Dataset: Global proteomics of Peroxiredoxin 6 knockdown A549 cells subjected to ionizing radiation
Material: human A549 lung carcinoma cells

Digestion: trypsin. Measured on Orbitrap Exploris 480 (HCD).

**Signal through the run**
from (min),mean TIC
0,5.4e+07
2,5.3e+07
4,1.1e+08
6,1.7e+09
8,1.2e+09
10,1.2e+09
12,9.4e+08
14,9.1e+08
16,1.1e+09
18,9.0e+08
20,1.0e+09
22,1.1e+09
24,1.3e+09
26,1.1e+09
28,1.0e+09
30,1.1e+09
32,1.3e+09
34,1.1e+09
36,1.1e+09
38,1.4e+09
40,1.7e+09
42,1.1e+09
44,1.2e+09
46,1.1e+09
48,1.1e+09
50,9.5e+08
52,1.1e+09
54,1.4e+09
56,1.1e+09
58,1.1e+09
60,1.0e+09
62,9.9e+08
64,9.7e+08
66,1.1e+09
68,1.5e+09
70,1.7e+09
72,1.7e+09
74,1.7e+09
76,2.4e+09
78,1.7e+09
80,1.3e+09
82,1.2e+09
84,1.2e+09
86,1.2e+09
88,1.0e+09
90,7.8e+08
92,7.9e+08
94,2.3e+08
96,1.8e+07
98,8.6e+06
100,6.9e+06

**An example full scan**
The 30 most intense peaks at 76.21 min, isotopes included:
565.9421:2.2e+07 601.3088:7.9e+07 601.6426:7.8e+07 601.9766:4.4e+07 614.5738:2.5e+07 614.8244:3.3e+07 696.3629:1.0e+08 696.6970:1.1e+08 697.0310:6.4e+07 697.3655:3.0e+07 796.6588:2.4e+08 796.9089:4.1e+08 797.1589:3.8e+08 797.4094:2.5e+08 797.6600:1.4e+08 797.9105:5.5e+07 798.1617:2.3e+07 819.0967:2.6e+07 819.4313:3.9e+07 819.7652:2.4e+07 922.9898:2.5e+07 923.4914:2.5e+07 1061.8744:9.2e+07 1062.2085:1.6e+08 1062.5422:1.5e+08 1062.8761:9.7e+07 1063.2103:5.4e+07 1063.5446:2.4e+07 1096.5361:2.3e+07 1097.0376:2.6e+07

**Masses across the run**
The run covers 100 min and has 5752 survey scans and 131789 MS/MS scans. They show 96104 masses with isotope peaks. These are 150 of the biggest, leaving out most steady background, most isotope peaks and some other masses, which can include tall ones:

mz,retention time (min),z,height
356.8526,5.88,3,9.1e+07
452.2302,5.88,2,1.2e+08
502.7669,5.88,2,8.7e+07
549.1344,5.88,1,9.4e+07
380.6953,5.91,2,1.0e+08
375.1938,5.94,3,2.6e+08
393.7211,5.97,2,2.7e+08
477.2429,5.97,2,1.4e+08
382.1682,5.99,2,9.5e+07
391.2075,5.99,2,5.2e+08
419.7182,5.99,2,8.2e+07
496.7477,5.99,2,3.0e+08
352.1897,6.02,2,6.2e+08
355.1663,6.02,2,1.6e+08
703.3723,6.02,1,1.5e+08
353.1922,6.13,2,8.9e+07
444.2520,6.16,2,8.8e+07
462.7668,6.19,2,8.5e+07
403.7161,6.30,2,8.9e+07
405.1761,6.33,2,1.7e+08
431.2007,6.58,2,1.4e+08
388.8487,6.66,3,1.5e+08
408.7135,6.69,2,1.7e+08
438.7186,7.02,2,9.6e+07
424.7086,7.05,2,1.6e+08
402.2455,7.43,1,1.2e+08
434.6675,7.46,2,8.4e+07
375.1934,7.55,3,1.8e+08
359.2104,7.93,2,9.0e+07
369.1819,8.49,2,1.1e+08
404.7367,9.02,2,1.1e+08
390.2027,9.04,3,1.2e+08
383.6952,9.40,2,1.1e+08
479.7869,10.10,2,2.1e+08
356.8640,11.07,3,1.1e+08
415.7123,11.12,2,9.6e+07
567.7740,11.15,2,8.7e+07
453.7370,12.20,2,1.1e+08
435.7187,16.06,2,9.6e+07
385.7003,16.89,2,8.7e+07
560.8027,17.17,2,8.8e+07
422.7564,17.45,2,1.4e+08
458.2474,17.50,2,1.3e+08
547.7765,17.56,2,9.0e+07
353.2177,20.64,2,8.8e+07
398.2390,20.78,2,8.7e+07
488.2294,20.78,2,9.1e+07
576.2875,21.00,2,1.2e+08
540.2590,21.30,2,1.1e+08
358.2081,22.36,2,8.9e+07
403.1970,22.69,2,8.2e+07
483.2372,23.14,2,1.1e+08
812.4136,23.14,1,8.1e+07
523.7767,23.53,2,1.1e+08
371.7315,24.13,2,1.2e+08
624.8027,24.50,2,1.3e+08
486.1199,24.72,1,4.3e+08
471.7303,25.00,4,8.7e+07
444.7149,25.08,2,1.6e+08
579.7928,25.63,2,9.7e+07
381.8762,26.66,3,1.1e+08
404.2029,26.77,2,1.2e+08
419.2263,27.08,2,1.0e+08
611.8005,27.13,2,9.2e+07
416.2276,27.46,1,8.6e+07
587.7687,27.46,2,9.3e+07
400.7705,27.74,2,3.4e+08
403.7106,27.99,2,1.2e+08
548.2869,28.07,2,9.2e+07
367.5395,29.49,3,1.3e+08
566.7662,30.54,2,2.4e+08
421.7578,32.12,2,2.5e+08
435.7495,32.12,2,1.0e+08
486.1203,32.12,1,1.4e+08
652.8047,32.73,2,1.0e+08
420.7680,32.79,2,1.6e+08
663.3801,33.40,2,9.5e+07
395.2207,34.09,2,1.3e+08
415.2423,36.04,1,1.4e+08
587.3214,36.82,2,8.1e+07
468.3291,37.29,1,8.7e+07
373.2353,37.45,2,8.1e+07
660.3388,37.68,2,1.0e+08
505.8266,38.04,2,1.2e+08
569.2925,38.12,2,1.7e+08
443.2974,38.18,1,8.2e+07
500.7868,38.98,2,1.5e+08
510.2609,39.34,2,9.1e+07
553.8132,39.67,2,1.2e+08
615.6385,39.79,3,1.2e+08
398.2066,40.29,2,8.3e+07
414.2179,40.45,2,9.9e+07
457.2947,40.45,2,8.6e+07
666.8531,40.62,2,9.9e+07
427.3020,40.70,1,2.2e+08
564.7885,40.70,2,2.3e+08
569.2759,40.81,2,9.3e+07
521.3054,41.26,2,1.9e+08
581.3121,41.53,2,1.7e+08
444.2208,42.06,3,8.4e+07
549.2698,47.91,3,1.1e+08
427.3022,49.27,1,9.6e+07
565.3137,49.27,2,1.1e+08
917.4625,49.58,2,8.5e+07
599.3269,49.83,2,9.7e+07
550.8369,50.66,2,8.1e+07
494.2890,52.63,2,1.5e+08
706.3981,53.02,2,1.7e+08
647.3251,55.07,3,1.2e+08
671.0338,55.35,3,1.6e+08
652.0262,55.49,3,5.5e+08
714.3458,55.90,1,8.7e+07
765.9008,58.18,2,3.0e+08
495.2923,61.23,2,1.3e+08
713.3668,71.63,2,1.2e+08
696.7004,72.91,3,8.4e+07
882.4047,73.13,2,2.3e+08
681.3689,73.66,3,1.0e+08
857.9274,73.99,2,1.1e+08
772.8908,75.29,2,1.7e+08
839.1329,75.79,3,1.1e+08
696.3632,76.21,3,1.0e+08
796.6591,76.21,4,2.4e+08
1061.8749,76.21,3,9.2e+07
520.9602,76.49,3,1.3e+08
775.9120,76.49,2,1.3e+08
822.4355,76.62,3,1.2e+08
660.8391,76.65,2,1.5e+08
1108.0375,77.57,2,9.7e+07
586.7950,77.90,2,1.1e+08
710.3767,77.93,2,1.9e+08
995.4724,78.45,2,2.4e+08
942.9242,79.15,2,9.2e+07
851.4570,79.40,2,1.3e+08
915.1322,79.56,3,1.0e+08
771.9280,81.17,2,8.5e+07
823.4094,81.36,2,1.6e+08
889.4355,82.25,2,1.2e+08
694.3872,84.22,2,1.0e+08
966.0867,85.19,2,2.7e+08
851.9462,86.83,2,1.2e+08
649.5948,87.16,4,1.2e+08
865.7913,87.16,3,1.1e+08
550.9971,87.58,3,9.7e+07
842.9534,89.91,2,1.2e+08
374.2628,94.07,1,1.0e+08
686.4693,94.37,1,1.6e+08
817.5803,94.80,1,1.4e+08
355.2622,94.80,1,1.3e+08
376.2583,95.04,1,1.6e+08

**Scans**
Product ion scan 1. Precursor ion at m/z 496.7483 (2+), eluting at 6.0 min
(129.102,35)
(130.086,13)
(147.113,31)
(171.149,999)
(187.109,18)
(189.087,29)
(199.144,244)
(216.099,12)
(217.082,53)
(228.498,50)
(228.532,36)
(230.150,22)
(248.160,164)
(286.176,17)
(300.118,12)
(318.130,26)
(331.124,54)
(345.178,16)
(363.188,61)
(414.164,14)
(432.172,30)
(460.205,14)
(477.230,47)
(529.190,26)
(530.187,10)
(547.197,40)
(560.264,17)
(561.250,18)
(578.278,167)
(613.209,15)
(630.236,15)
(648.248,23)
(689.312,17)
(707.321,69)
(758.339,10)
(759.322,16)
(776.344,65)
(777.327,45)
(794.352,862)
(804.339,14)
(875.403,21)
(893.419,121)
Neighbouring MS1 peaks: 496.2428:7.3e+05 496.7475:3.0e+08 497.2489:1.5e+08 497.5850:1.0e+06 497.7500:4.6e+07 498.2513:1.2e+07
Sequence: VVSETNDTK
Conf.: 0.99
Protein: Keratin, type I cytoskeletal 18 (KRT18, P05783) (or a close relative)
Peak annotations:
| m/z | ion |
|---|---|
| 129.10 | y1-18 |
| 130.09 | y1-17 |
| 147.11 | y1 |
| 171.15 | a2 |
| 187.11 | int. VS |
| 189.09 | int. SE-28 |
| 199.14 | b2 |
| 216.10 | int. TN |
| 217.08 | int. SE |
| 230.15 | y2-18 |
| 248.16 | y2 |
| 286.18 | b3 |
| 300.12 | int. SET-18 |
| 318.13 | int. SET |
| 331.12 | int. TND |
| 345.18 | y3-18 |
| 363.19 | y3 |
| 432.17 | int. SETN |
| 460.21 | y4-17 |
| 477.23 | y4 |
| 560.26 | y5-18 |
| 561.25 | y5-17 |
| 578.28 | y5 |
| 689.31 | y6-18 |
| 707.32 | y6 |
| 776.34 | y7-18 |
| 777.33 | y7-17 |
| 794.35 | y7 |
| 875.40 | y8-18 |
| 893.42 | y8 |

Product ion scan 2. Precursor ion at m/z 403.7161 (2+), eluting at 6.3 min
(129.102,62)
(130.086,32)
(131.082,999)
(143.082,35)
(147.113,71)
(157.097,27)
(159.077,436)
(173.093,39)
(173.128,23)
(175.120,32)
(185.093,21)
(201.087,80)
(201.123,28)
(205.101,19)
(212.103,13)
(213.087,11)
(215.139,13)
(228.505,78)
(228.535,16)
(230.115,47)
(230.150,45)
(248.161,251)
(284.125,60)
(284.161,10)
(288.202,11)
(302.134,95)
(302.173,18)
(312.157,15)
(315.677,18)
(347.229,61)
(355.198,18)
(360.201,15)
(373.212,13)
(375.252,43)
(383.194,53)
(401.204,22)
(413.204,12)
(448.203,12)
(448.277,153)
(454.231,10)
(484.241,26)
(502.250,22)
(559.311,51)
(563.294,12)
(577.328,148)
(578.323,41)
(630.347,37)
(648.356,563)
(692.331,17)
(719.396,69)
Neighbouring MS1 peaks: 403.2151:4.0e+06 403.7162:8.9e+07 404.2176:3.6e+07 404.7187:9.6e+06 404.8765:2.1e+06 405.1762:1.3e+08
Sequence: SAAETVTK
Conf.: 0.99
Protein: 10 kDa heat shock protein, mitochondrial (HSPE1, P61604)
Peak annotations:
| m/z | ion |
|---|---|
| 129.10 | y1-18 |
| 130.09 | y1-17 |
| 131.08 | a2 |
| 143.08 | int. AA |
| 147.11 | y1 |
| 159.08 | b2 |
| 173.09 | int. AE-28 |
| 173.13 | int. TV-28 |
| 201.09 | int. AE |
| 201.12 | int. TV |
| 212.10 | b3-18 |
| 230.12 | b3 |
| 230.15 | y2-18 |
| 248.16 | y2 |
| 284.13 | int. AET-18 |
| 284.16 | int. TVT-18 |
| 302.13 | int. AET |
| 302.17 | int. TVT |
| 315.68 | y6-18^2+ |
| 347.23 | y3 |
| 360.20 | y7^2+ |
| 401.20 | int. AETV |
| 448.28 | y4 |
| 559.31 | y5-18 |
| 630.35 | y6-18 |
| 648.36 | y6 |
| 719.40 | y7 |

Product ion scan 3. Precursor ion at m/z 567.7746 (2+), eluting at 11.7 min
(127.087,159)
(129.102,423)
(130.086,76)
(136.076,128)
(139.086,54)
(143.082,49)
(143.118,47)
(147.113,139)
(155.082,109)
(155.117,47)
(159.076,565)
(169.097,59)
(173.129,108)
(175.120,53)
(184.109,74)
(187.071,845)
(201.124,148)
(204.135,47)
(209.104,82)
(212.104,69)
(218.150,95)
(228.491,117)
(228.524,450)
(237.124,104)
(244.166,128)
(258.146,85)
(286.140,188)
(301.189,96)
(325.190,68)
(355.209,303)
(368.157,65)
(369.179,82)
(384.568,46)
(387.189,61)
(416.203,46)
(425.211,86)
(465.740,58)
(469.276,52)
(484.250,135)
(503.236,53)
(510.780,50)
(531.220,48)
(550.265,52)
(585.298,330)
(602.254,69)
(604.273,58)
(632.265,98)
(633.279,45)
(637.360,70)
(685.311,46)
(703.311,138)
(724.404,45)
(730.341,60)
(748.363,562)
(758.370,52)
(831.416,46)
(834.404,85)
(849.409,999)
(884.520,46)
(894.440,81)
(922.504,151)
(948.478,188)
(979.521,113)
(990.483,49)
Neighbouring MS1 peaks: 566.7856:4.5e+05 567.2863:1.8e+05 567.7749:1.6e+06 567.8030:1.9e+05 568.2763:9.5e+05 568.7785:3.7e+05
Sequence: DAVTYTEHAK
Conf.: 0.99
Protein: Histone H4 (H4C1, P62805)
Peak annotations:
| m/z | ion |
|---|---|
| 129.10 | y1-18 |
| 130.09 | y1-17 |
| 136.08 | immonium Y |
| 147.11 | y1 |
| 159.08 | a2 |
| 187.07 | b2 |
| 201.12 | y2-17 |
| 209.10 | int. HA |
| 218.15 | y2 |
| 258.15 | a3 |
| 286.14 | b3 |
| 355.21 | y3 |
| 368.16 | int. TEH |
| 369.18 | b4-18 |
| 387.19 | b4 |
| 416.20 | y7-18^2+ |
| 425.21 | y7^2+ |
| 465.74 | y8-18^2+ |
| 484.25 | y4 |
| 531.22 | int. YTEH |
| 585.30 | y5 |
| 748.36 | y6 |
| 849.41 | y7 |
| 948.48 | y8 |

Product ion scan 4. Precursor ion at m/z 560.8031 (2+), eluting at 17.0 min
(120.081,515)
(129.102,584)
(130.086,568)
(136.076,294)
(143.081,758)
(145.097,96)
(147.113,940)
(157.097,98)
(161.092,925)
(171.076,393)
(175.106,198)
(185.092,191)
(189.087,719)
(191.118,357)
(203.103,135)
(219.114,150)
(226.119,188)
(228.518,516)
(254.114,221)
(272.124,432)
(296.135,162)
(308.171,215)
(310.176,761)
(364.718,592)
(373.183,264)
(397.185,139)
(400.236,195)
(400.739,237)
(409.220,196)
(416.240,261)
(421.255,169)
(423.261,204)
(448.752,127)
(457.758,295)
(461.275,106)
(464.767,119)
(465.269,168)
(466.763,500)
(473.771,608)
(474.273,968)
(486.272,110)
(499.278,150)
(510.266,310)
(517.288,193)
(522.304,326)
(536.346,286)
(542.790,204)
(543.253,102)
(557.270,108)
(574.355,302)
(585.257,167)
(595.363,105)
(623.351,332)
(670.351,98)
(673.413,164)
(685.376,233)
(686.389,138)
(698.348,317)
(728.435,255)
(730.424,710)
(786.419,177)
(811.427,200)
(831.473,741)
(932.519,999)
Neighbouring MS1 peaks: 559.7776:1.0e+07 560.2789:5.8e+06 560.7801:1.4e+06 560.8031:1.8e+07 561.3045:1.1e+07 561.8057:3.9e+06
Sequence: STTTGHLIYK
Conf.: 0.99
Protein: Elongation factor 1-alpha 1 (EEF1A1, P68104) (or a close relative)
Peak annotations:
| m/z | ion |
|---|---|
| 129.10 | y1-18 |
| 130.09 | y1-17 |
| 136.08 | immonium Y |
| 147.11 | y1 |
| 161.09 | a2 |
| 171.08 | b2-18 |
| 175.11 | int. TT-28 |
| 185.09 | int. TT-18 |
| 189.09 | b2 |
| 203.10 | int. TT |
| 272.12 | b3-18 |
| 296.14 | int. TGH |
| 308.17 | int. GHL |
| 310.18 | y2 |
| 397.19 | int. TTGH |
| 409.22 | int. TGHL |
| 416.24 | y7^2+ |
| 421.26 | int. GHLI |
| 423.26 | y3 |
| 457.76 | y8-18^2+ |
| 466.76 | y8^2+ |
| 517.29 | y9^2+ |
| 536.35 | y4 |
| 670.35 | a7 |
| 698.35 | b7 |
| 730.42 | y6 |
| 811.43 | b8 |
| 831.47 | y7 |
| 932.52 | y8 |

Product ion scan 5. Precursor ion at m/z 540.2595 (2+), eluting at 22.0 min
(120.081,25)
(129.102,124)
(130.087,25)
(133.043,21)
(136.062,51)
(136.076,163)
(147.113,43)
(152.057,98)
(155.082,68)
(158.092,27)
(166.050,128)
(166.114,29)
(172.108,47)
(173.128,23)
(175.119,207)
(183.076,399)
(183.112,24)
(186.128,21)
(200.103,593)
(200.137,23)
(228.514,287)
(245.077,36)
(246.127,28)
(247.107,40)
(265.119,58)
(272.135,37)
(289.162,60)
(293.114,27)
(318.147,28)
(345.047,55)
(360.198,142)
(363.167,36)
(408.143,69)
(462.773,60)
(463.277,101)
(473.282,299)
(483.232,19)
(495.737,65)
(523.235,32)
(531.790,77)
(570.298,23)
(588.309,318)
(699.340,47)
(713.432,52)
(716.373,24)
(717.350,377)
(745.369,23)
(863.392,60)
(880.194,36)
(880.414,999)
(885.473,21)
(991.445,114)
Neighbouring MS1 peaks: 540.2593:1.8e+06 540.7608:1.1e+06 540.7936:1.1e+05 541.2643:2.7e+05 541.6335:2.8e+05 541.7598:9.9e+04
Sequence: AQYEDIANR
Conf.: 0.99
Protein: Keratin, type II cytoskeletal 8 (KRT8, P05787) (or a close relative)
Peak annotations:
| m/z | ion |
|---|---|
| 136.08 | immonium Y |
| 158.09 | y1-17 |
| 172.11 | a2 |
| 175.12 | y1 |
| 183.08 | b2-17 |
| 200.10 | b2 |
| 245.08 | int. ED |
| 265.12 | int. YE-28 |
| 272.14 | y2-17 |
| 289.16 | y2 |
| 293.11 | int. YE |
| 360.20 | y3 |
| 363.17 | b3 |
| 408.14 | int. YED |
| 473.28 | y4 |
| 495.74 | y8-18^2+ |
| 570.30 | y5-18 |
| 588.31 | y5 |
| 699.34 | y6-18 |
| 717.35 | y6 |
| 863.39 | y7-17 |
| 880.41 | y7 |
| 991.45 | y8-17 |

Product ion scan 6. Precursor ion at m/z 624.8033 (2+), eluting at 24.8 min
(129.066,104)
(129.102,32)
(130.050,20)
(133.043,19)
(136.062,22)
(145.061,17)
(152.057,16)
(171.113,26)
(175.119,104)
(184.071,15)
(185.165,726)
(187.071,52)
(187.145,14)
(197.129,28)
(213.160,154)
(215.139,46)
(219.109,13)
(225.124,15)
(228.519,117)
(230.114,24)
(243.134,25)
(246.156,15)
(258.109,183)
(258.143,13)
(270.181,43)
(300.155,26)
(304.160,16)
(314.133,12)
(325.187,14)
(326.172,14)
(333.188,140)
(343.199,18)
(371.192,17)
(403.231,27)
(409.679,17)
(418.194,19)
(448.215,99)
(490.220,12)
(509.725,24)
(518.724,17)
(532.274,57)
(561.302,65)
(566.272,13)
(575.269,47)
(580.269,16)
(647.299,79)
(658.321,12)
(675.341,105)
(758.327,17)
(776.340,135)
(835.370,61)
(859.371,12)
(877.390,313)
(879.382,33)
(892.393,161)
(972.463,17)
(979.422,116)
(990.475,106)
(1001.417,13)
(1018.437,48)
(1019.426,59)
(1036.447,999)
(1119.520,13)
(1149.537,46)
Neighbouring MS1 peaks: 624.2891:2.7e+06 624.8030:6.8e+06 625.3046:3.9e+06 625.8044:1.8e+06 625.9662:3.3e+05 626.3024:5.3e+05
Sequence: VIGSGC[Carbamidomethyl]NLDSAR
Conf.: 0.99
Protein: L-lactate dehydrogenase A chain (LDHA, P00338) (or a close relative)
Peak annotations:
| m/z | ion |
|---|---|
| 133.04 | immonium C(cam) |
| 145.06 | int. GS |
| 171.11 | int. IG |
| 175.12 | y1 |
| 185.17 | a2 |
| 213.16 | b2 |
| 246.16 | y2 |
| 258.14 | int. IGS |
| 270.18 | b3 |
| 333.19 | y3 |
| 409.68 | y7-17^2+ |
| 418.19 | y7^2+ |
| 448.22 | y4 |
| 490.22 | y9^2+ |
| 509.73 | y10-18^2+ |
| 518.72 | y10^2+ |
| 561.30 | y5 |
| 575.27 | y11^2+ |
| 658.32 | y6-17 |
| 675.34 | y6 |
| 835.37 | y7 |
| 892.39 | y8 |
| 979.42 | y9 |
| 1018.44 | y10-18 |
| 1019.43 | y10-17 |
| 1036.45 | y10 |
| 1149.54 | y11 |

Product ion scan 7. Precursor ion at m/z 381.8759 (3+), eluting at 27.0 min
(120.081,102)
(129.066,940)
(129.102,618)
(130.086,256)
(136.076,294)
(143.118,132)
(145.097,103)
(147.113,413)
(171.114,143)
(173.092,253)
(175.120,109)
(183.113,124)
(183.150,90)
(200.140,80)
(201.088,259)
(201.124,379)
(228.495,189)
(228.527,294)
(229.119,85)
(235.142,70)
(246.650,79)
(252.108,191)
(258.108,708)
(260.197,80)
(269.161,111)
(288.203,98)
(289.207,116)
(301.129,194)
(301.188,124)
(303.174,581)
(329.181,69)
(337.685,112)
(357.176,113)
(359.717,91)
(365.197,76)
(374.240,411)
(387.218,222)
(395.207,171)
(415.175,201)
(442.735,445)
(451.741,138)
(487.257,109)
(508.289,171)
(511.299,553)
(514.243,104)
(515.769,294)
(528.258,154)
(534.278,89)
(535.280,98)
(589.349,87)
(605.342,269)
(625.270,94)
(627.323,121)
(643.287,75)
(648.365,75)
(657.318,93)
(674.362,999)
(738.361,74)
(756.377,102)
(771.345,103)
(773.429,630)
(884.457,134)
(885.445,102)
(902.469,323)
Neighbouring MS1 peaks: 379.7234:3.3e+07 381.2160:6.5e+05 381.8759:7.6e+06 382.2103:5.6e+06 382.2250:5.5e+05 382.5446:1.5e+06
Sequence: IGAEVYHNLK
Conf.: 0.99
Protein: Alpha-enolase (ENO1, P06733)
Peak annotations:
| m/z | ion |
|---|---|
| 129.07 | int. GA |
| 129.10 | y1-18 |
| 130.09 | y1-17 |
| 136.08 | immonium Y |
| 143.12 | a2 |
| 147.11 | y1 |
| 171.11 | b2 |
| 173.09 | int. AE-28 |
| 201.09 | int. AE |
| 201.12 | int. EV-28 |
| 229.12 | int. EV |
| 252.11 | int. HN |
| 258.11 | int. GAE |
| 260.20 | y2 |
| 301.13 | int. YH |
| 337.69 | y5^2+ |
| 357.18 | int. GAEV |
| 374.24 | y3 |
| 387.22 | y6^2+ |
| 415.18 | int. YHN |
| 442.74 | y7-18^2+ |
| 451.74 | y7^2+ |
| 487.26 | y8^2+ |
| 511.30 | y4 |
| 514.24 | int. VYHN |
| 515.77 | y9^2+ |
| 528.26 | int. YHNL |
| 674.36 | y5 |
| 773.43 | y6 |
| 884.46 | y7-18 |
| 885.45 | y7-17 |
| 902.47 | y7 |

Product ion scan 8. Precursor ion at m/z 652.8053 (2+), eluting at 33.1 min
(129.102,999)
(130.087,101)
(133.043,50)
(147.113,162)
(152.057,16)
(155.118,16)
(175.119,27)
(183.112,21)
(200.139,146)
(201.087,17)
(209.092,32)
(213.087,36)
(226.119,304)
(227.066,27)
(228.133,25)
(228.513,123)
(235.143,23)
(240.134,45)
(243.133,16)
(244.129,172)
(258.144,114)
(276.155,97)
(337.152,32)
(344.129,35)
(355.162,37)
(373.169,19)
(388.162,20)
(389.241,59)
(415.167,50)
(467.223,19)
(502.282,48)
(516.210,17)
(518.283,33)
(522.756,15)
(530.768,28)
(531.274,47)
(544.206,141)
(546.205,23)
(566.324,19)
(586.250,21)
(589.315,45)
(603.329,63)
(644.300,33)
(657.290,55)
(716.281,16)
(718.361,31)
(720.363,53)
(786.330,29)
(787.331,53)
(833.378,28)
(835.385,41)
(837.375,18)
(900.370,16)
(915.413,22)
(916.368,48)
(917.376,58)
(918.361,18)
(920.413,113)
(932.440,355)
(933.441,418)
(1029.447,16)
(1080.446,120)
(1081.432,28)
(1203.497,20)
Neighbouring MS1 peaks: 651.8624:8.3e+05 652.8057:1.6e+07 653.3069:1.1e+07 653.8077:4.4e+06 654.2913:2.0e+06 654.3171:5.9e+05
Sequence: [Acetyl]-SDKPDMAEIEK
Conf.: 0.99
Protein: Thymosin beta-4 (TMSB4X, P62328)
Peak annotations:
| m/z | ion |
|---|---|
| 129.10 | y1-18 |
| 130.09 | y1-17 |
| 147.11 | y1 |
| 227.07 | b2-18 |
| 258.14 | y2-18 |
| 276.16 | y2 |
| 344.13 | int. PDM |
| 355.16 | b3-18 |
| 373.17 | b3 |
| 389.24 | y3 |
| 415.17 | int. PDMA |
| 518.28 | y4 |
| 530.77 | y9^2+ |
| 544.21 | int. PDMAE |
| 589.32 | y5 |
| 644.30 | p-17^2+ |
| 657.29 | int. PDMAEI |
| 716.28 | b6 |
| 720.36 | y6 |
| 787.33 | b7 |
| 835.39 | y7 |
| 915.41 | y8-17 |
| 916.37 | b8 |
| 932.44 | y8 |
| 933.44 | y8 isotope |
| 1029.45 | b9 |

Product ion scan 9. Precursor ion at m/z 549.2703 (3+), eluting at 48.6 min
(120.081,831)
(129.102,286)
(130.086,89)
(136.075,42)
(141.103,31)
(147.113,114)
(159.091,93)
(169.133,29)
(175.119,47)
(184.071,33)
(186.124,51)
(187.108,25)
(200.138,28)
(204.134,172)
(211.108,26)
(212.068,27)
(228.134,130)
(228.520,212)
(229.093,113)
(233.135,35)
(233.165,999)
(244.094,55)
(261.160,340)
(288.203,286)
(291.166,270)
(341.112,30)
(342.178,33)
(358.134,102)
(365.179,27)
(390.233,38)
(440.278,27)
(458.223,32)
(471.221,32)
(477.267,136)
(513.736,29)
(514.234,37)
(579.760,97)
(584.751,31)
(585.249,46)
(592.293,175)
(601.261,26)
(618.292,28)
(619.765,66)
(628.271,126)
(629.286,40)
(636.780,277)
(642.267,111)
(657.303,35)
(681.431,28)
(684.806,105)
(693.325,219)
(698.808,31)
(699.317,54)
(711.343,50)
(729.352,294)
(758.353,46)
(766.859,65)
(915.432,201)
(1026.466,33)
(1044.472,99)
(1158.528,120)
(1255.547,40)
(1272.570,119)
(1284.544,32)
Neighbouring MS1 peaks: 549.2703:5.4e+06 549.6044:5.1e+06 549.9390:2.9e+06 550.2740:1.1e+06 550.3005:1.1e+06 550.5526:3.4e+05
Sequence: IFINNEWHDSVSGK
Conf.: 0.99
Protein: Aldehyde dehydrogenase 1A1 (ALDH1A1, P00352)
Peak annotations:
| m/z | ion |
|---|---|
| 120.08 | immonium F |
| 129.10 | y1-18 |
| 130.09 | y1-17 |
| 147.11 | y1 |
| 159.09 | immonium W |
| 186.12 | y2-18 |
| 187.11 | y2-17 |
| 200.14 | int. IN-28 |
| 204.13 | y2 |
| 228.13 | int. IN |
| 229.09 | int. NN |
| 233.17 | a2 |
| 244.09 | int. NE |
| 261.16 | b2 |
| 291.17 | y3 |
| 342.18 | int. INN |
| 358.13 | int. NNE |
| 365.18 | y7^2+ |
| 390.23 | y4 |
| 458.22 | y8^2+ |
| 471.22 | int. INNE |
| 477.27 | y5 |
| 513.74 | y9-18^2+ |
| 514.23 | y9-18^2+ isotope |
| 579.76 | y10^2+ |
| 592.29 | y6 |
| 628.27 | y11-17^2+ |
| 636.78 | y11^2+ |
| 684.81 | y12-17^2+ |
| 693.33 | y12^2+ |
| 711.34 | y7-18 |
| 729.35 | y7 |
| 758.35 | y13-17^2+ |
| 766.86 | y13^2+ |
| 915.43 | y8 |
| 1026.47 | y9-18 |
| 1044.47 | y9 |
| 1272.57 | y11 |

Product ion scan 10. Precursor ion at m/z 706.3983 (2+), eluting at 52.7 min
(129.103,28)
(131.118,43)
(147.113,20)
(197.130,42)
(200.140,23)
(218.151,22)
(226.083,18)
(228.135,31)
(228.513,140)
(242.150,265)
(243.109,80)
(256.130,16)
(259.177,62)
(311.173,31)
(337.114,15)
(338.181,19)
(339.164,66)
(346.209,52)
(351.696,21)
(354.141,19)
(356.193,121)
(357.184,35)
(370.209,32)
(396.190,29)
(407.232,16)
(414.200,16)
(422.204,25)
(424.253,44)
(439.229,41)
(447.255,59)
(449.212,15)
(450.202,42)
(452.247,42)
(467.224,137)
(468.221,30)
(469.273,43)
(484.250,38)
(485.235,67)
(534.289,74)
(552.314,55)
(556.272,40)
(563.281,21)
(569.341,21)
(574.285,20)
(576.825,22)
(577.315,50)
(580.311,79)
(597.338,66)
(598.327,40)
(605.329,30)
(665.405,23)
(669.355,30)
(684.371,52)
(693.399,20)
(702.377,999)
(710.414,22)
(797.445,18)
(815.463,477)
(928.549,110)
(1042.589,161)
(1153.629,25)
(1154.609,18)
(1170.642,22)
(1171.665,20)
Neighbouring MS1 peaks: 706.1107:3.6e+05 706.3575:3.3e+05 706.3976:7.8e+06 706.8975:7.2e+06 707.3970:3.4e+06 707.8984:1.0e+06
Sequence: GALQNIIPASTGAAK
Conf.: 0.99
Protein: Glyceraldehyde-3-phosphate dehydrogenase (GAPDH, P04406)
Peak annotations:
| m/z | ion |
|---|---|
| 129.10 | y1-18 |
| 147.11 | y1 |
| 200.14 | y2-18 |
| 218.15 | y2 |
| 228.14 | int. NI |
| 242.15 | b3 |
| 243.11 | int. QN |
| 256.13 | int. PAS |
| 346.21 | y4 |
| 351.70 | y8^2+ |
| 356.19 | int. LQN |
| 370.21 | b4 |
| 414.20 | int. PASTG |
| 447.26 | y5 |
| 467.22 | b5-17 |
| 484.25 | b5 |
| 485.24 | int. PASTGA |
| 534.29 | y6 |
| 569.34 | a6 |
| 576.83 | y12-18^2+ |
| 577.32 | y12-17^2+ |
| 580.31 | b6-17 |
| 597.34 | b6 |
| 605.33 | y7 |
| 684.37 | y8-18 |
| 693.40 | b7-17 |
| 702.38 | y8 |
| 710.41 | b7 |
| 797.45 | y9-18 |
| 815.46 | y9 |
| 928.55 | y10 |
| 1042.59 | y11 |
| 1153.63 | y12-17 |
| 1170.64 | y12 |

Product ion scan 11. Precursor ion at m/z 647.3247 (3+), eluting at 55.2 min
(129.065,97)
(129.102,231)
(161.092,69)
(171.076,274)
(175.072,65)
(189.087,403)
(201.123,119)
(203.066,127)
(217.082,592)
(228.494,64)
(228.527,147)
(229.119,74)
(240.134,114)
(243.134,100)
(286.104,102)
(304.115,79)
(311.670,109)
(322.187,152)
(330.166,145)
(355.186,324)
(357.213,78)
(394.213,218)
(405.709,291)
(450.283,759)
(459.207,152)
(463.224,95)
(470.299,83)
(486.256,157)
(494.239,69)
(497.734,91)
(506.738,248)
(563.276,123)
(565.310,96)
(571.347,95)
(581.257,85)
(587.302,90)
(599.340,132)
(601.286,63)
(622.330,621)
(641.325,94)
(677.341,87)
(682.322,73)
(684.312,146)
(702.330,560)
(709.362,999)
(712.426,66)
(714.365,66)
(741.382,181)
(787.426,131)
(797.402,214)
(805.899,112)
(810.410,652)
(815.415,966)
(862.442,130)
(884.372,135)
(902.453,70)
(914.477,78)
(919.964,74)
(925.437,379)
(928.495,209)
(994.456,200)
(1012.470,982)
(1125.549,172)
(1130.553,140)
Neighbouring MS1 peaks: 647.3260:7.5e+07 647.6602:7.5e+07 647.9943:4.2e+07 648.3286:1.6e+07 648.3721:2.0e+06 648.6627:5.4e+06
Sequence: TDLEKDIISDTSGDFRK
Conf.: 0.99
Protein: Annexin A2 (ANXA2, P07355) (or a close relative)
Peak annotations:
| m/z | ion |
|---|---|
| 129.10 | y1-18 |
| 175.07 | int. SD-28 |
| 189.09 | a2 |
| 201.12 | int. IS |
| 203.07 | int. SD |
| 217.08 | b2 |
| 229.12 | int. DL |
| 243.13 | int. LE |
| 286.10 | int. SDT-18 |
| 304.12 | int. SDT |
| 311.67 | y5^2+ |
| 330.17 | b3 |
| 355.19 | y6^2+ |
| 357.21 | int. KDI |
| 405.71 | y7^2+ |
| 450.28 | y3 |
| 459.21 | b4 |
| 463.22 | y8^2+ |
| 470.30 | int. KDII |
| 486.26 | int. DLEK |
| 497.73 | y9-18^2+ |
| 506.74 | y9^2+ |
| 563.28 | y10^2+ |
| 565.31 | y4 |
| 587.30 | b5 |
| 622.33 | y5 |
| 641.33 | p-18^3+ |
| 677.34 | y12^2+ |
| 684.31 | b6-18 |
| 702.33 | b6 |
| 709.36 | y6 |
| 741.38 | y13^2+ |
| 797.40 | b7-18 |
| 805.90 | y14^2+ |
| 810.41 | y7 |
| 815.42 | b7 |
| 862.44 | y15^2+ |
| 919.96 | y16^2+ |
| 925.44 | y8 |
| 928.50 | b8 |
| 994.46 | y9-18 |
| 1012.47 | y9 |
| 1125.55 | y10 |
| 1130.55 | b10 |

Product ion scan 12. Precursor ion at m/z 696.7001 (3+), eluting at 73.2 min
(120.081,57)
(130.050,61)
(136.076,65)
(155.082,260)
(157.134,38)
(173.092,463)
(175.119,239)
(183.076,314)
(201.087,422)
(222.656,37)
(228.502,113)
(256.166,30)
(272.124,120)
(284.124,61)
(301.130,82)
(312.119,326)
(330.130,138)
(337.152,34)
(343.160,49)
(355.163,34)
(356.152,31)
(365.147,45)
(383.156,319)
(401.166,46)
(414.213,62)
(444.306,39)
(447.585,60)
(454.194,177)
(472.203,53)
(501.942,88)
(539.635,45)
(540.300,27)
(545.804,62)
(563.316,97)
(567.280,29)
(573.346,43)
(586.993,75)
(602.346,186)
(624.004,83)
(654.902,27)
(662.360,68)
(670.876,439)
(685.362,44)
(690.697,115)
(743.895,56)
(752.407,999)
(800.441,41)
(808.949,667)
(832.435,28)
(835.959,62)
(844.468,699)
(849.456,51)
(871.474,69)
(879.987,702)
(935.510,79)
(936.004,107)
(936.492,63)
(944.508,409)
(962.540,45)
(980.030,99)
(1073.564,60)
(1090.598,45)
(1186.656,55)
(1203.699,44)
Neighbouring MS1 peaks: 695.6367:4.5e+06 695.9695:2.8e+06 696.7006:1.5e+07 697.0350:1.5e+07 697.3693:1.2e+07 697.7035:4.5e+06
Sequence: EAEAAIYHLQLFEELRR
Conf.: 0.99
Protein: Pyruvate kinase PKM (PKM, P14618)
Peak annotations:
| m/z | ion |
|---|---|
| 120.08 | immonium F |
| 136.08 | immonium Y |
| 173.09 | a2 |
| 175.12 | y1 |
| 183.08 | b2-18 |
| 201.09 | b2 |
| 222.66 | y3^2+ |
| 256.17 | int. AAI |
| 272.12 | int. AEA |
| 301.13 | int. YH |
| 312.12 | b3-18 |
| 330.13 | b3 |
| 343.16 | int. AEAA |
| 383.16 | b4-18 |
| 401.17 | b4 |
| 414.21 | int. IYH |
| 444.31 | y3 |
| 454.19 | b5-18 |
| 472.20 | b5 |
| 545.80 | y8^2+ |
| 567.28 | b6-18 |
| 573.35 | y4 |
| 586.99 | y14^3+ |
| 602.35 | y9^2+ |
| 662.36 | y10-17^2+ |
| 670.88 | y10^2+ |
| 685.36 | y5-17 |
| 690.70 | p-18^3+ |
| 743.90 | y11-17^2+ |
| 752.41 | y11^2+ |
| 800.44 | y12-17^2+ |
| 808.95 | y12^2+ |
| 832.44 | y6-17 |
| 835.96 | y13-17^2+ |
| 844.47 | y13^2+ |
| 849.46 | y6 |
| 871.47 | y14-17^2+ |
| 879.99 | y14^2+ |
| 935.51 | y15-18^2+ |
| 936.00 | y15-18^2+ isotope |
| 944.51 | y15^2+ |
| 962.54 | y7 |
| 980.03 | y16^2+ |
| 1073.56 | y8-17 |
| 1090.60 | y8 |
| 1186.66 | y9-17 |

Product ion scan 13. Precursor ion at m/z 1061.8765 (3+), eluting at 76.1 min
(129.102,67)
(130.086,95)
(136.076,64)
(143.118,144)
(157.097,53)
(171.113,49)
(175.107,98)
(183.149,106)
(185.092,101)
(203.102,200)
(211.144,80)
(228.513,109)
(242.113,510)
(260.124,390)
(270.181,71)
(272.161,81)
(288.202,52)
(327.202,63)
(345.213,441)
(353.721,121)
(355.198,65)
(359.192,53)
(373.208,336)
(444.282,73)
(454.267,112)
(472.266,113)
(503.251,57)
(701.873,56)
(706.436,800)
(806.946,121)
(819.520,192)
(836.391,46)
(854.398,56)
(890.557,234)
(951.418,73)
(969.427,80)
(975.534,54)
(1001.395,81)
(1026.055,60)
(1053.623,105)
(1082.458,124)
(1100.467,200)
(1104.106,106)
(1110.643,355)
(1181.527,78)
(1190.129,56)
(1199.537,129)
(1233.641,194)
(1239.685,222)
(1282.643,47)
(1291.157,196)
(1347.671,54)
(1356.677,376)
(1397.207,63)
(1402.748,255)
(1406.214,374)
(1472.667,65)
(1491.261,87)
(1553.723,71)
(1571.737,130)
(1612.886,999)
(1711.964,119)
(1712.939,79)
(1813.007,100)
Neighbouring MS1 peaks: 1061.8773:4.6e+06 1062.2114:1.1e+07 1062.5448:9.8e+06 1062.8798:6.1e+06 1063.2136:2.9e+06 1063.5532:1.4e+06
Sequence: TTGIVMDSGDGVTHTVPIYEGYALPHAILR
Conf.: 0.99
Protein: Actin, cytoplasmic 2 (ACTG1, P63261) (or a close relative)
Peak annotations:
| m/z | ion |
|---|---|
| 129.10 | int. GV-28 |
| 136.08 | immonium Y |
| 143.12 | int. GI-28 |
| 157.10 | int. GV |
| 171.11 | int. GI |
| 175.11 | a2 |
| 183.15 | int. PI-28 |
| 185.09 | b2-18 |
| 203.10 | b2 |
| 211.14 | int. PI |
| 242.11 | b3-18 |
| 260.12 | b3 |
| 270.18 | int. GIV |
| 272.16 | int. TGI |
| 288.20 | y2 |
| 345.21 | a4 |
| 353.72 | y6^2+ |
| 355.20 | b4-18 |
| 373.21 | b4 |
| 454.27 | b5-18 |
| 503.25 | int. PIYE |
| 701.87 | y12^2+ |
| 706.44 | y6 |
| 806.95 | y14^2+ |
| 819.52 | y7 |
| 890.56 | y8 |
| 975.53 | y17^2+ |
| 1026.06 | y18^2+ |
| 1053.62 | y9 |
| 1104.11 | y20^2+ |
| 1110.64 | y10 |
| 1190.13 | y22^2+ |
| 1233.64 | y23^2+ |
| 1239.69 | y11 |
| 1282.64 | y24-17^2+ |
| 1291.16 | y24^2+ |
| 1397.21 | y26-18^2+ |
| 1402.75 | y12 |
| 1406.21 | y26^2+ |
| 1472.67 | b15 |
| 1491.26 | y28^2+ |
| 1553.72 | b16-18 |
| 1571.74 | b16 |
| 1612.89 | y14 |
| 1711.96 | y15 |
| 1813.01 | y16 |

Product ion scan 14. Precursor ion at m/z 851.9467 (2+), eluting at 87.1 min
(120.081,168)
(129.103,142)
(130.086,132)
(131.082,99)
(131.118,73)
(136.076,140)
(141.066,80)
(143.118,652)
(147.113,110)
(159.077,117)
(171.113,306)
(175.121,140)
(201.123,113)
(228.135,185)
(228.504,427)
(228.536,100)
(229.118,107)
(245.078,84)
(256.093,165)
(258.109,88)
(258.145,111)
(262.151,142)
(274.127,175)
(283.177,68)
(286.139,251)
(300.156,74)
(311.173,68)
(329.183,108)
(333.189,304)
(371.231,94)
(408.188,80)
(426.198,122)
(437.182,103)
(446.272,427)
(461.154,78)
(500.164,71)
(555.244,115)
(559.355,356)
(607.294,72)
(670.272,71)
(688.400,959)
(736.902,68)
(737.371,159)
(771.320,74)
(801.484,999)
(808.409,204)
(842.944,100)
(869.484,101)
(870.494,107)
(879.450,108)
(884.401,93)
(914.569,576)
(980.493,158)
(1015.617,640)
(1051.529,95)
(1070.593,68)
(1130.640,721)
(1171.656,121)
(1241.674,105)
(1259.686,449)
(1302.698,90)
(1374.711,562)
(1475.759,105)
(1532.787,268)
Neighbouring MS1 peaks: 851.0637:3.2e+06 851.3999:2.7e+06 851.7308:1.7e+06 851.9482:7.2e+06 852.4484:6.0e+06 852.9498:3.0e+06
Sequence: GLGTDEDTLIEILASR
Conf.: 0.99
Protein: Annexin A1 (ANXA1, P04083)
Peak annotations:
| m/z | ion |
|---|---|
| 131.08 | int. GT-28 |
| 141.07 | int. GT-18 |
| 143.12 | a2 |
| 159.08 | int. GT |
| 171.11 | b2 |
| 175.12 | y1 |
| 228.14 | b3 |
| 245.08 | int. DE |
| 262.15 | y2 |
| 311.17 | b4-18 |
| 329.18 | b4 |
| 333.19 | y3 |
| 426.20 | b5-18 |
| 446.27 | y4 |
| 461.15 | int. TDED |
| 555.24 | b6-18 |
| 559.36 | y5 |
| 670.27 | b7-18 |
| 688.40 | y6 |
| 771.32 | b8-18 |
| 801.48 | y7 |
| 842.94 | p-18^2+ |
| 884.40 | b9-18 |
| 914.57 | y8 |
| 1015.62 | y9 |
| 1130.64 | y10 |
| 1241.67 | y11-18 |
| 1259.69 | y11 |
| 1374.71 | y12 |
| 1475.76 | y13 |
| 1532.79 | y14 |
Likely co-fragmented peptide: LC[Carbamidomethyl]YVALDFEQEMATAASSSSLEK [z=3] - y1 147.11, b5 607.29, y7 737.37, y8 808.41, y10 980.49, y11 1051.53

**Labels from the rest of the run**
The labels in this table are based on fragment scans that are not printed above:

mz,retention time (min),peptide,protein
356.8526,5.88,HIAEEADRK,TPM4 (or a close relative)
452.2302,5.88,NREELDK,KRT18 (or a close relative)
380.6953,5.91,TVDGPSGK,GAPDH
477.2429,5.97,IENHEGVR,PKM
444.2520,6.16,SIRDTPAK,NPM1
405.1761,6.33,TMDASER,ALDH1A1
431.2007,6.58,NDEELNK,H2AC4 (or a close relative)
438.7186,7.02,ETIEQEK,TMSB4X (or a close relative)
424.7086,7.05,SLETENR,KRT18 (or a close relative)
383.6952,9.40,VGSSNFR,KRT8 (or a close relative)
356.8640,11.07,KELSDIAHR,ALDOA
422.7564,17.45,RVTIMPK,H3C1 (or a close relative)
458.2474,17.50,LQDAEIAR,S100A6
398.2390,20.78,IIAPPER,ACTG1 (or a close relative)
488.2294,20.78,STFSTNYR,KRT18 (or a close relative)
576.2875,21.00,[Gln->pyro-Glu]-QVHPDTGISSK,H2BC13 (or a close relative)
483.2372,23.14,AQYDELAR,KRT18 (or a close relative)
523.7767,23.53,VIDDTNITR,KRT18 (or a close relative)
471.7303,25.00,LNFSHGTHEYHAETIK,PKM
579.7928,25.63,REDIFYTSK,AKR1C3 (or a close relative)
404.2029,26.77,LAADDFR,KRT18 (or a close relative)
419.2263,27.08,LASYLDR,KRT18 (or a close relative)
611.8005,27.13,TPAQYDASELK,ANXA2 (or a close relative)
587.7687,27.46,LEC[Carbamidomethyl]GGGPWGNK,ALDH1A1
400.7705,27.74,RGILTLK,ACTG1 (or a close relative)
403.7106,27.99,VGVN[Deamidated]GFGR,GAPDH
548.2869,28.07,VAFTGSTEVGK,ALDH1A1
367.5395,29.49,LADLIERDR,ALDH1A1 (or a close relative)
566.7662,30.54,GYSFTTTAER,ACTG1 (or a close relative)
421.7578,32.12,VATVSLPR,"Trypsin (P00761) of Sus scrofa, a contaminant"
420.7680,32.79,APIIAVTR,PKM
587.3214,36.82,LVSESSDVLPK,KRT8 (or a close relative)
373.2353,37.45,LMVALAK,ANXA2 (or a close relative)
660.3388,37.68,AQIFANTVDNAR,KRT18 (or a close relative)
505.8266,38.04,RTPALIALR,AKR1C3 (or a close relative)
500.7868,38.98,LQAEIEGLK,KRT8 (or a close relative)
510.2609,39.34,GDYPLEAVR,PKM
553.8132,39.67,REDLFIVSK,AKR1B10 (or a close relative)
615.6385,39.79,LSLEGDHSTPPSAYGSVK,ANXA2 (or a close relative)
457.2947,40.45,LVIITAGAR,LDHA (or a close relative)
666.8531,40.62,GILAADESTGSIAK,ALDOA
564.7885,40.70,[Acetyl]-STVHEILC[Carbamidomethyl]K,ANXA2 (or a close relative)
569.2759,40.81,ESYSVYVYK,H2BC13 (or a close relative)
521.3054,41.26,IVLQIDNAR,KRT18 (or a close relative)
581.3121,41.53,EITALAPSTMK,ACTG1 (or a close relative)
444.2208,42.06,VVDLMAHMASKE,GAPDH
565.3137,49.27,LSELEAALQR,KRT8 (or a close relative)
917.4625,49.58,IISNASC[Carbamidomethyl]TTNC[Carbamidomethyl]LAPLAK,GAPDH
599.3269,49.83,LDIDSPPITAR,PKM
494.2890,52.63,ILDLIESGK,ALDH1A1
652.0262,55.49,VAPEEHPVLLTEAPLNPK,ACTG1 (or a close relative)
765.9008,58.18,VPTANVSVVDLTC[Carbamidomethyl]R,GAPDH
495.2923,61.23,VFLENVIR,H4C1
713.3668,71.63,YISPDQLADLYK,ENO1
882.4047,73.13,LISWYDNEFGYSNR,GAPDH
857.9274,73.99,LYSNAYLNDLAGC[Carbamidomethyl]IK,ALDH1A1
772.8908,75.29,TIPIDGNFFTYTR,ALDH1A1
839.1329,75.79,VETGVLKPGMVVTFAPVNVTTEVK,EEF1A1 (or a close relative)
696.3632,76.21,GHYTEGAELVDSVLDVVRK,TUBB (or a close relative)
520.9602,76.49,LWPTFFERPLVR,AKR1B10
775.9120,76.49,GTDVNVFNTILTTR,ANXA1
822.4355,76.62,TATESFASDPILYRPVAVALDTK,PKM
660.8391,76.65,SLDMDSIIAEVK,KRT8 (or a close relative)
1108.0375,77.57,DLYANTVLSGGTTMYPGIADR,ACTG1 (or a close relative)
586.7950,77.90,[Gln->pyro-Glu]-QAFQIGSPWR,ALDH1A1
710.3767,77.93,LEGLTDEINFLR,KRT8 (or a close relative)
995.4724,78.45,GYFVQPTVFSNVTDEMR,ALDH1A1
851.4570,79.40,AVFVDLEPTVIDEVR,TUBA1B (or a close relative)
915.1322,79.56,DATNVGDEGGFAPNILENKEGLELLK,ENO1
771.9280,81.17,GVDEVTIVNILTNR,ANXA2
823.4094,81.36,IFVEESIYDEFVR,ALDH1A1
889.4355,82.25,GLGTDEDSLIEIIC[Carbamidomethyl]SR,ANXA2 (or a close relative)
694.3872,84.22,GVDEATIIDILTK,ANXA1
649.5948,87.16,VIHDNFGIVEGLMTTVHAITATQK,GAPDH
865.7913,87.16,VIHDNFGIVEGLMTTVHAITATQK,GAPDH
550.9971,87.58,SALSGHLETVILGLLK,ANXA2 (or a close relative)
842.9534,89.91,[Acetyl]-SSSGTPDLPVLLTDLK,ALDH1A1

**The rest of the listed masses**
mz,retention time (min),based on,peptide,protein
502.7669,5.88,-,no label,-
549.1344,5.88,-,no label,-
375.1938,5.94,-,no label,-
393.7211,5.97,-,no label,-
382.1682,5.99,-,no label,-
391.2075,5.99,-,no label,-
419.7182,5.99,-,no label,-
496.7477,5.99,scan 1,VVSETNDTK,KRT18 (or a close relative)
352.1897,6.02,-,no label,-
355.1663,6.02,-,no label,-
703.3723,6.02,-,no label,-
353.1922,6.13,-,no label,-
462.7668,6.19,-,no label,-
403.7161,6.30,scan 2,SAAETVTK,HSPE1
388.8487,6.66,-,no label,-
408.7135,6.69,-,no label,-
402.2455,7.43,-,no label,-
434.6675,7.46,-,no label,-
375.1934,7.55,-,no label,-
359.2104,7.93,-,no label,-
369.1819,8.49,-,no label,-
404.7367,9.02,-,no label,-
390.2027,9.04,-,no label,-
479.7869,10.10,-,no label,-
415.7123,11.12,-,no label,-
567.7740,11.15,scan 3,DAVTYTEHAK,H4C1
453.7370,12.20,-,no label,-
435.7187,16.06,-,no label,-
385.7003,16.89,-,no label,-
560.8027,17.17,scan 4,STTTGHLIYK,EEF1A1 (or a close relative)
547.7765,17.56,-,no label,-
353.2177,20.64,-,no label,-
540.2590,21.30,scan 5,AQYEDIANR,KRT8 (or a close relative)
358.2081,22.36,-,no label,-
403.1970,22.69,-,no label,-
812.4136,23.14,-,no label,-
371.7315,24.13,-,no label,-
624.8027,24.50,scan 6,VIGSGC[Carbamidomethyl]NLDSAR,LDHA (or a close relative)
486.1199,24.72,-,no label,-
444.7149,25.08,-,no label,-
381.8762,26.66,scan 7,IGAEVYHNLK,ENO1
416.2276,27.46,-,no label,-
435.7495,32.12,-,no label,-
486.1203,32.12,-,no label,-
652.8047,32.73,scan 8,[Acetyl]-SDKPDMAEIEK,TMSB4X
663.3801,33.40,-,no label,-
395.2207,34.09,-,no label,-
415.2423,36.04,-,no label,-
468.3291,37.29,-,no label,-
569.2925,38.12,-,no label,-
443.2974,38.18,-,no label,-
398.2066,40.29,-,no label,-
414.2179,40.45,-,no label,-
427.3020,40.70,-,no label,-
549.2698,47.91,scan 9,IFINNEWHDSVSGK,ALDH1A1
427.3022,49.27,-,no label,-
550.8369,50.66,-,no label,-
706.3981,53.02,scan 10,GALQNIIPASTGAAK,GAPDH
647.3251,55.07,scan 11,TDLEKDIISDTSGDFRK,ANXA2 (or a close relative)
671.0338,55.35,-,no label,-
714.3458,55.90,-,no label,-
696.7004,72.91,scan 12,EAEAAIYHLQLFEELRR,PKM
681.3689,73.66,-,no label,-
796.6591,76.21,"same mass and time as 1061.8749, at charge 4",TTGIVMDSGDGVTHTVPIYEGYALPHAILR,ACTG1 (or a close relative)
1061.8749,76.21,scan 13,TTGIVMDSGDGVTHTVPIYEGYALPHAILR,ACTG1 (or a close relative)
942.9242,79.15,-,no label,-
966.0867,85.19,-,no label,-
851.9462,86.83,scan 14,GLGTDEDTLIEILASR,ANXA1
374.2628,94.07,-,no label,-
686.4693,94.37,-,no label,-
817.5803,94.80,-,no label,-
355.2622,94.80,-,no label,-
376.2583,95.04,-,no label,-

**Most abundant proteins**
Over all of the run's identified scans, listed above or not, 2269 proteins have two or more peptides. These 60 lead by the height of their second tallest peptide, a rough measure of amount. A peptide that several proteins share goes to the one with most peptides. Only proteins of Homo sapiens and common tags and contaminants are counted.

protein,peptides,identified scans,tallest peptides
"Actin, cytoplasmic 2 (ACTG1, P63261)",57,249,5.5e+08 4.1e+08 4.0e+08
"Glyceraldehyde-3-phosphate dehydrogenase (GAPDH, P04406)",51,187,3.0e+08 2.3e+08 1.7e+08
"Keratin, type I cytoskeletal 18 (KRT18, P05783)",49,177,3.0e+08 1.9e+08 1.6e+08
"Aldehyde dehydrogenase 1A1 (ALDH1A1, P00352)",63,218,2.4e+08 1.7e+08 1.7e+08
"Keratin, type II cytoskeletal 8 (KRT8, P05787)",63,187,1.9e+08 1.5e+08 1.5e+08
"Histone H2B type 1-L (H2BC13, Q99880) (or a close relative)",11,41,2.0e+08 1.5e+08 1.2e+08
"Pyruvate kinase PKM (PKM, P14618)",61,185,1.6e+08 1.4e+08 1.2e+08
"Histone H2A type 1-B/E (H2AC4, P04908) (or a close relative)",13,32,2.2e+08 1.4e+08 1.2e+08
"Histone H4 (H4C1, P62805)",20,50,1.7e+08 1.3e+08 8.7e+07
"Annexin A2 (ANXA2, P07355)",47,152,2.3e+08 1.2e+08 1.2e+08
"Aldo-keto reductase family 1 member B10 (AKR1B10, O60218)",38,97,1.3e+08 1.2e+08 7.9e+07
"Annexin A1 (ANXA1, P04083)",30,96,1.3e+08 1.2e+08 1.0e+08
"Elongation factor 1-alpha 1 (EEF1A1, P68104) (or a close relative)",36,168,3.0e+08 1.1e+08 8.8e+07
"Alpha-enolase (ENO1, P06733)",45,166,1.2e+08 1.1e+08 1.0e+08
"Histone H3.1 (H3C1, P68431) (or a close relative)",10,16,1.4e+08 1.0e+08 7.0e+07
"Fructose-bisphosphate aldolase A (ALDOA, P04075)",35,86,1.1e+08 9.9e+07 5.9e+07
"Aldo-keto reductase family 1 member C3 (AKR1C3, P42330)",35,92,1.2e+08 9.7e+07 5.2e+07
"Thymosin beta-4 (TMSB4X, P62328)",9,29,1.0e+08 9.6e+07 4.3e+07
"L-lactate dehydrogenase A chain (LDHA, P00338)",31,71,1.3e+08 8.6e+07 6.4e+07
"Heat shock protein HSP 90-beta (HSP90AB1, P08238)",65,167,1.8e+08 7.8e+07 7.0e+07
"Tubulin beta chain (TUBB, P07437)",37,161,1.0e+08 7.5e+07 7.0e+07
"Peptidyl-prolyl cis-trans isomerase A (PPIA, P62937)",18,55,1.3e+08 7.1e+07 5.7e+07
"Heat shock cognate 71 kDa protein (HSPA8, P11142)",55,151,8.8e+07 7.0e+07 5.8e+07
"Aldo-keto reductase family 1 member C2 (AKR1C2, P52895)",6,32,6.2e+07 6.0e+07 3.2e+07
"Profilin-1 (PFN1, P07737)",21,60,7.3e+07 5.9e+07 5.2e+07
"Triosephosphate isomerase (TPI1, P60174)",27,74,1.2e+08 5.7e+07 5.0e+07
"L-lactate dehydrogenase B chain (LDHB, P07195)",20,48,5.9e+07 5.5e+07 4.2e+07
"10 kDa heat shock protein, mitochondrial (HSPE1, P61604)",15,28,8.9e+07 5.5e+07 5.0e+07
"Tubulin alpha-1B chain (TUBA1B, P68363) (or a close relative)",35,88,1.3e+08 5.4e+07 5.2e+07
"Peroxiredoxin-1 (PRDX1, Q06830)",23,62,5.3e+07 5.3e+07 4.9e+07
"Trypsin (P00761, Sus scrofa), a common contaminant",5,27,2.5e+08 5.3e+07 4.3e+07
"Nucleophosmin (NPM1, P06748)",20,64,8.8e+07 5.1e+07 4.5e+07
"Heat shock protein beta-1 (HSPB1, P04792)",18,56,5.2e+07 5.1e+07 5.0e+07
"Heterogeneous nuclear ribonucleoproteins A2/B1 (HNRNPA2B1, P22626)",30,66,5.0e+07 5.0e+07 4.8e+07
"Vimentin (VIM, P08670)",58,146,7.3e+07 4.8e+07 4.8e+07
"Cofilin-1 (CFL1, P23528)",21,61,5.2e+07 4.8e+07 4.1e+07
"Aldo-keto reductase family 1 member C1 (AKR1C1, Q04828)",17,48,5.5e+07 4.7e+07 2.1e+07
"Histone H1.3 (H1-3, P16402)",14,24,5.9e+07 4.7e+07 4.0e+07
"Glucose-6-phosphate 1-dehydrogenase (G6PD, P11413)",57,114,5.6e+07 4.6e+07 4.2e+07
"60 kDa heat shock protein, mitochondrial (HSPD1, P10809)",43,100,4.7e+07 4.4e+07 4.2e+07
"Tropomyosin alpha-4 chain (TPM4, P67936)",23,39,9.1e+07 4.4e+07 1.6e+07
"Transketolase (TKT, P29401)",56,135,4.7e+07 4.3e+07 4.2e+07
"Aldo-keto reductase family 1 member B1 (AKR1B1, P15121)",19,43,4.7e+07 4.3e+07 3.6e+07
"Phosphoglycerate kinase 1 (PGK1, P00558)",39,70,5.0e+07 4.1e+07 4.1e+07
"Nucleoside diphosphate kinase B (NME2, P22392)",20,42,5.7e+07 3.9e+07 3.4e+07
"Thymosin beta-10 (TMSB10, P63313)",5,12,6.0e+07 3.9e+07 2.3e+06
"Macrophage migration inhibitory factor (MIF, P14174)",3,9,5.2e+07 3.8e+07 4.8e+05
"6-phosphogluconate dehydrogenase, decarboxylating (PGD, P52209)",29,53,4.5e+07 3.7e+07 2.8e+07
"14-3-3 protein zeta/delta (YWHAZ, P63104)",20,51,4.8e+07 3.7e+07 2.8e+07
"Alpha-actinin-4 (ACTN4, O43707)",73,197,7.2e+07 3.6e+07 3.5e+07
"Keratin, type II cytoskeletal 7 (KRT7, P08729)",36,71,3.9e+07 3.5e+07 2.6e+07
"Protein S100-A4 (S100A4, P26447)",5,12,7.3e+07 3.5e+07 2.2e+07
"Protein S100-A6 (S100A6, P06703)",3,6,1.3e+08 3.5e+07 1.7e+06
"Glutathione S-transferase P (GSTP1, P09211)",11,29,5.7e+07 3.4e+07 3.0e+07
"Filamin-A (FLNA, P21333)",143,270,5.3e+07 3.3e+07 3.0e+07
"Heat shock protein HSP 90-alpha (HSP90AA1, P07900)",37,97,3.5e+07 3.3e+07 2.9e+07
"Thioredoxin (TXN, P10599)",13,32,6.1e+07 3.3e+07 2.5e+07
"Protein S100-A10 (S100A10, P60903)",9,23,4.0e+07 3.3e+07 2.3e+07
"Protein-glutamine gamma-glutamyltransferase 2 (TGM2, P21980)",39,99,3.4e+07 3.0e+07 2.9e+07
"NAD(P)H dehydrogenase [quinone] 1 (NQO1, P15559)",18,40,6.3e+07 2.9e+07 2.8e+07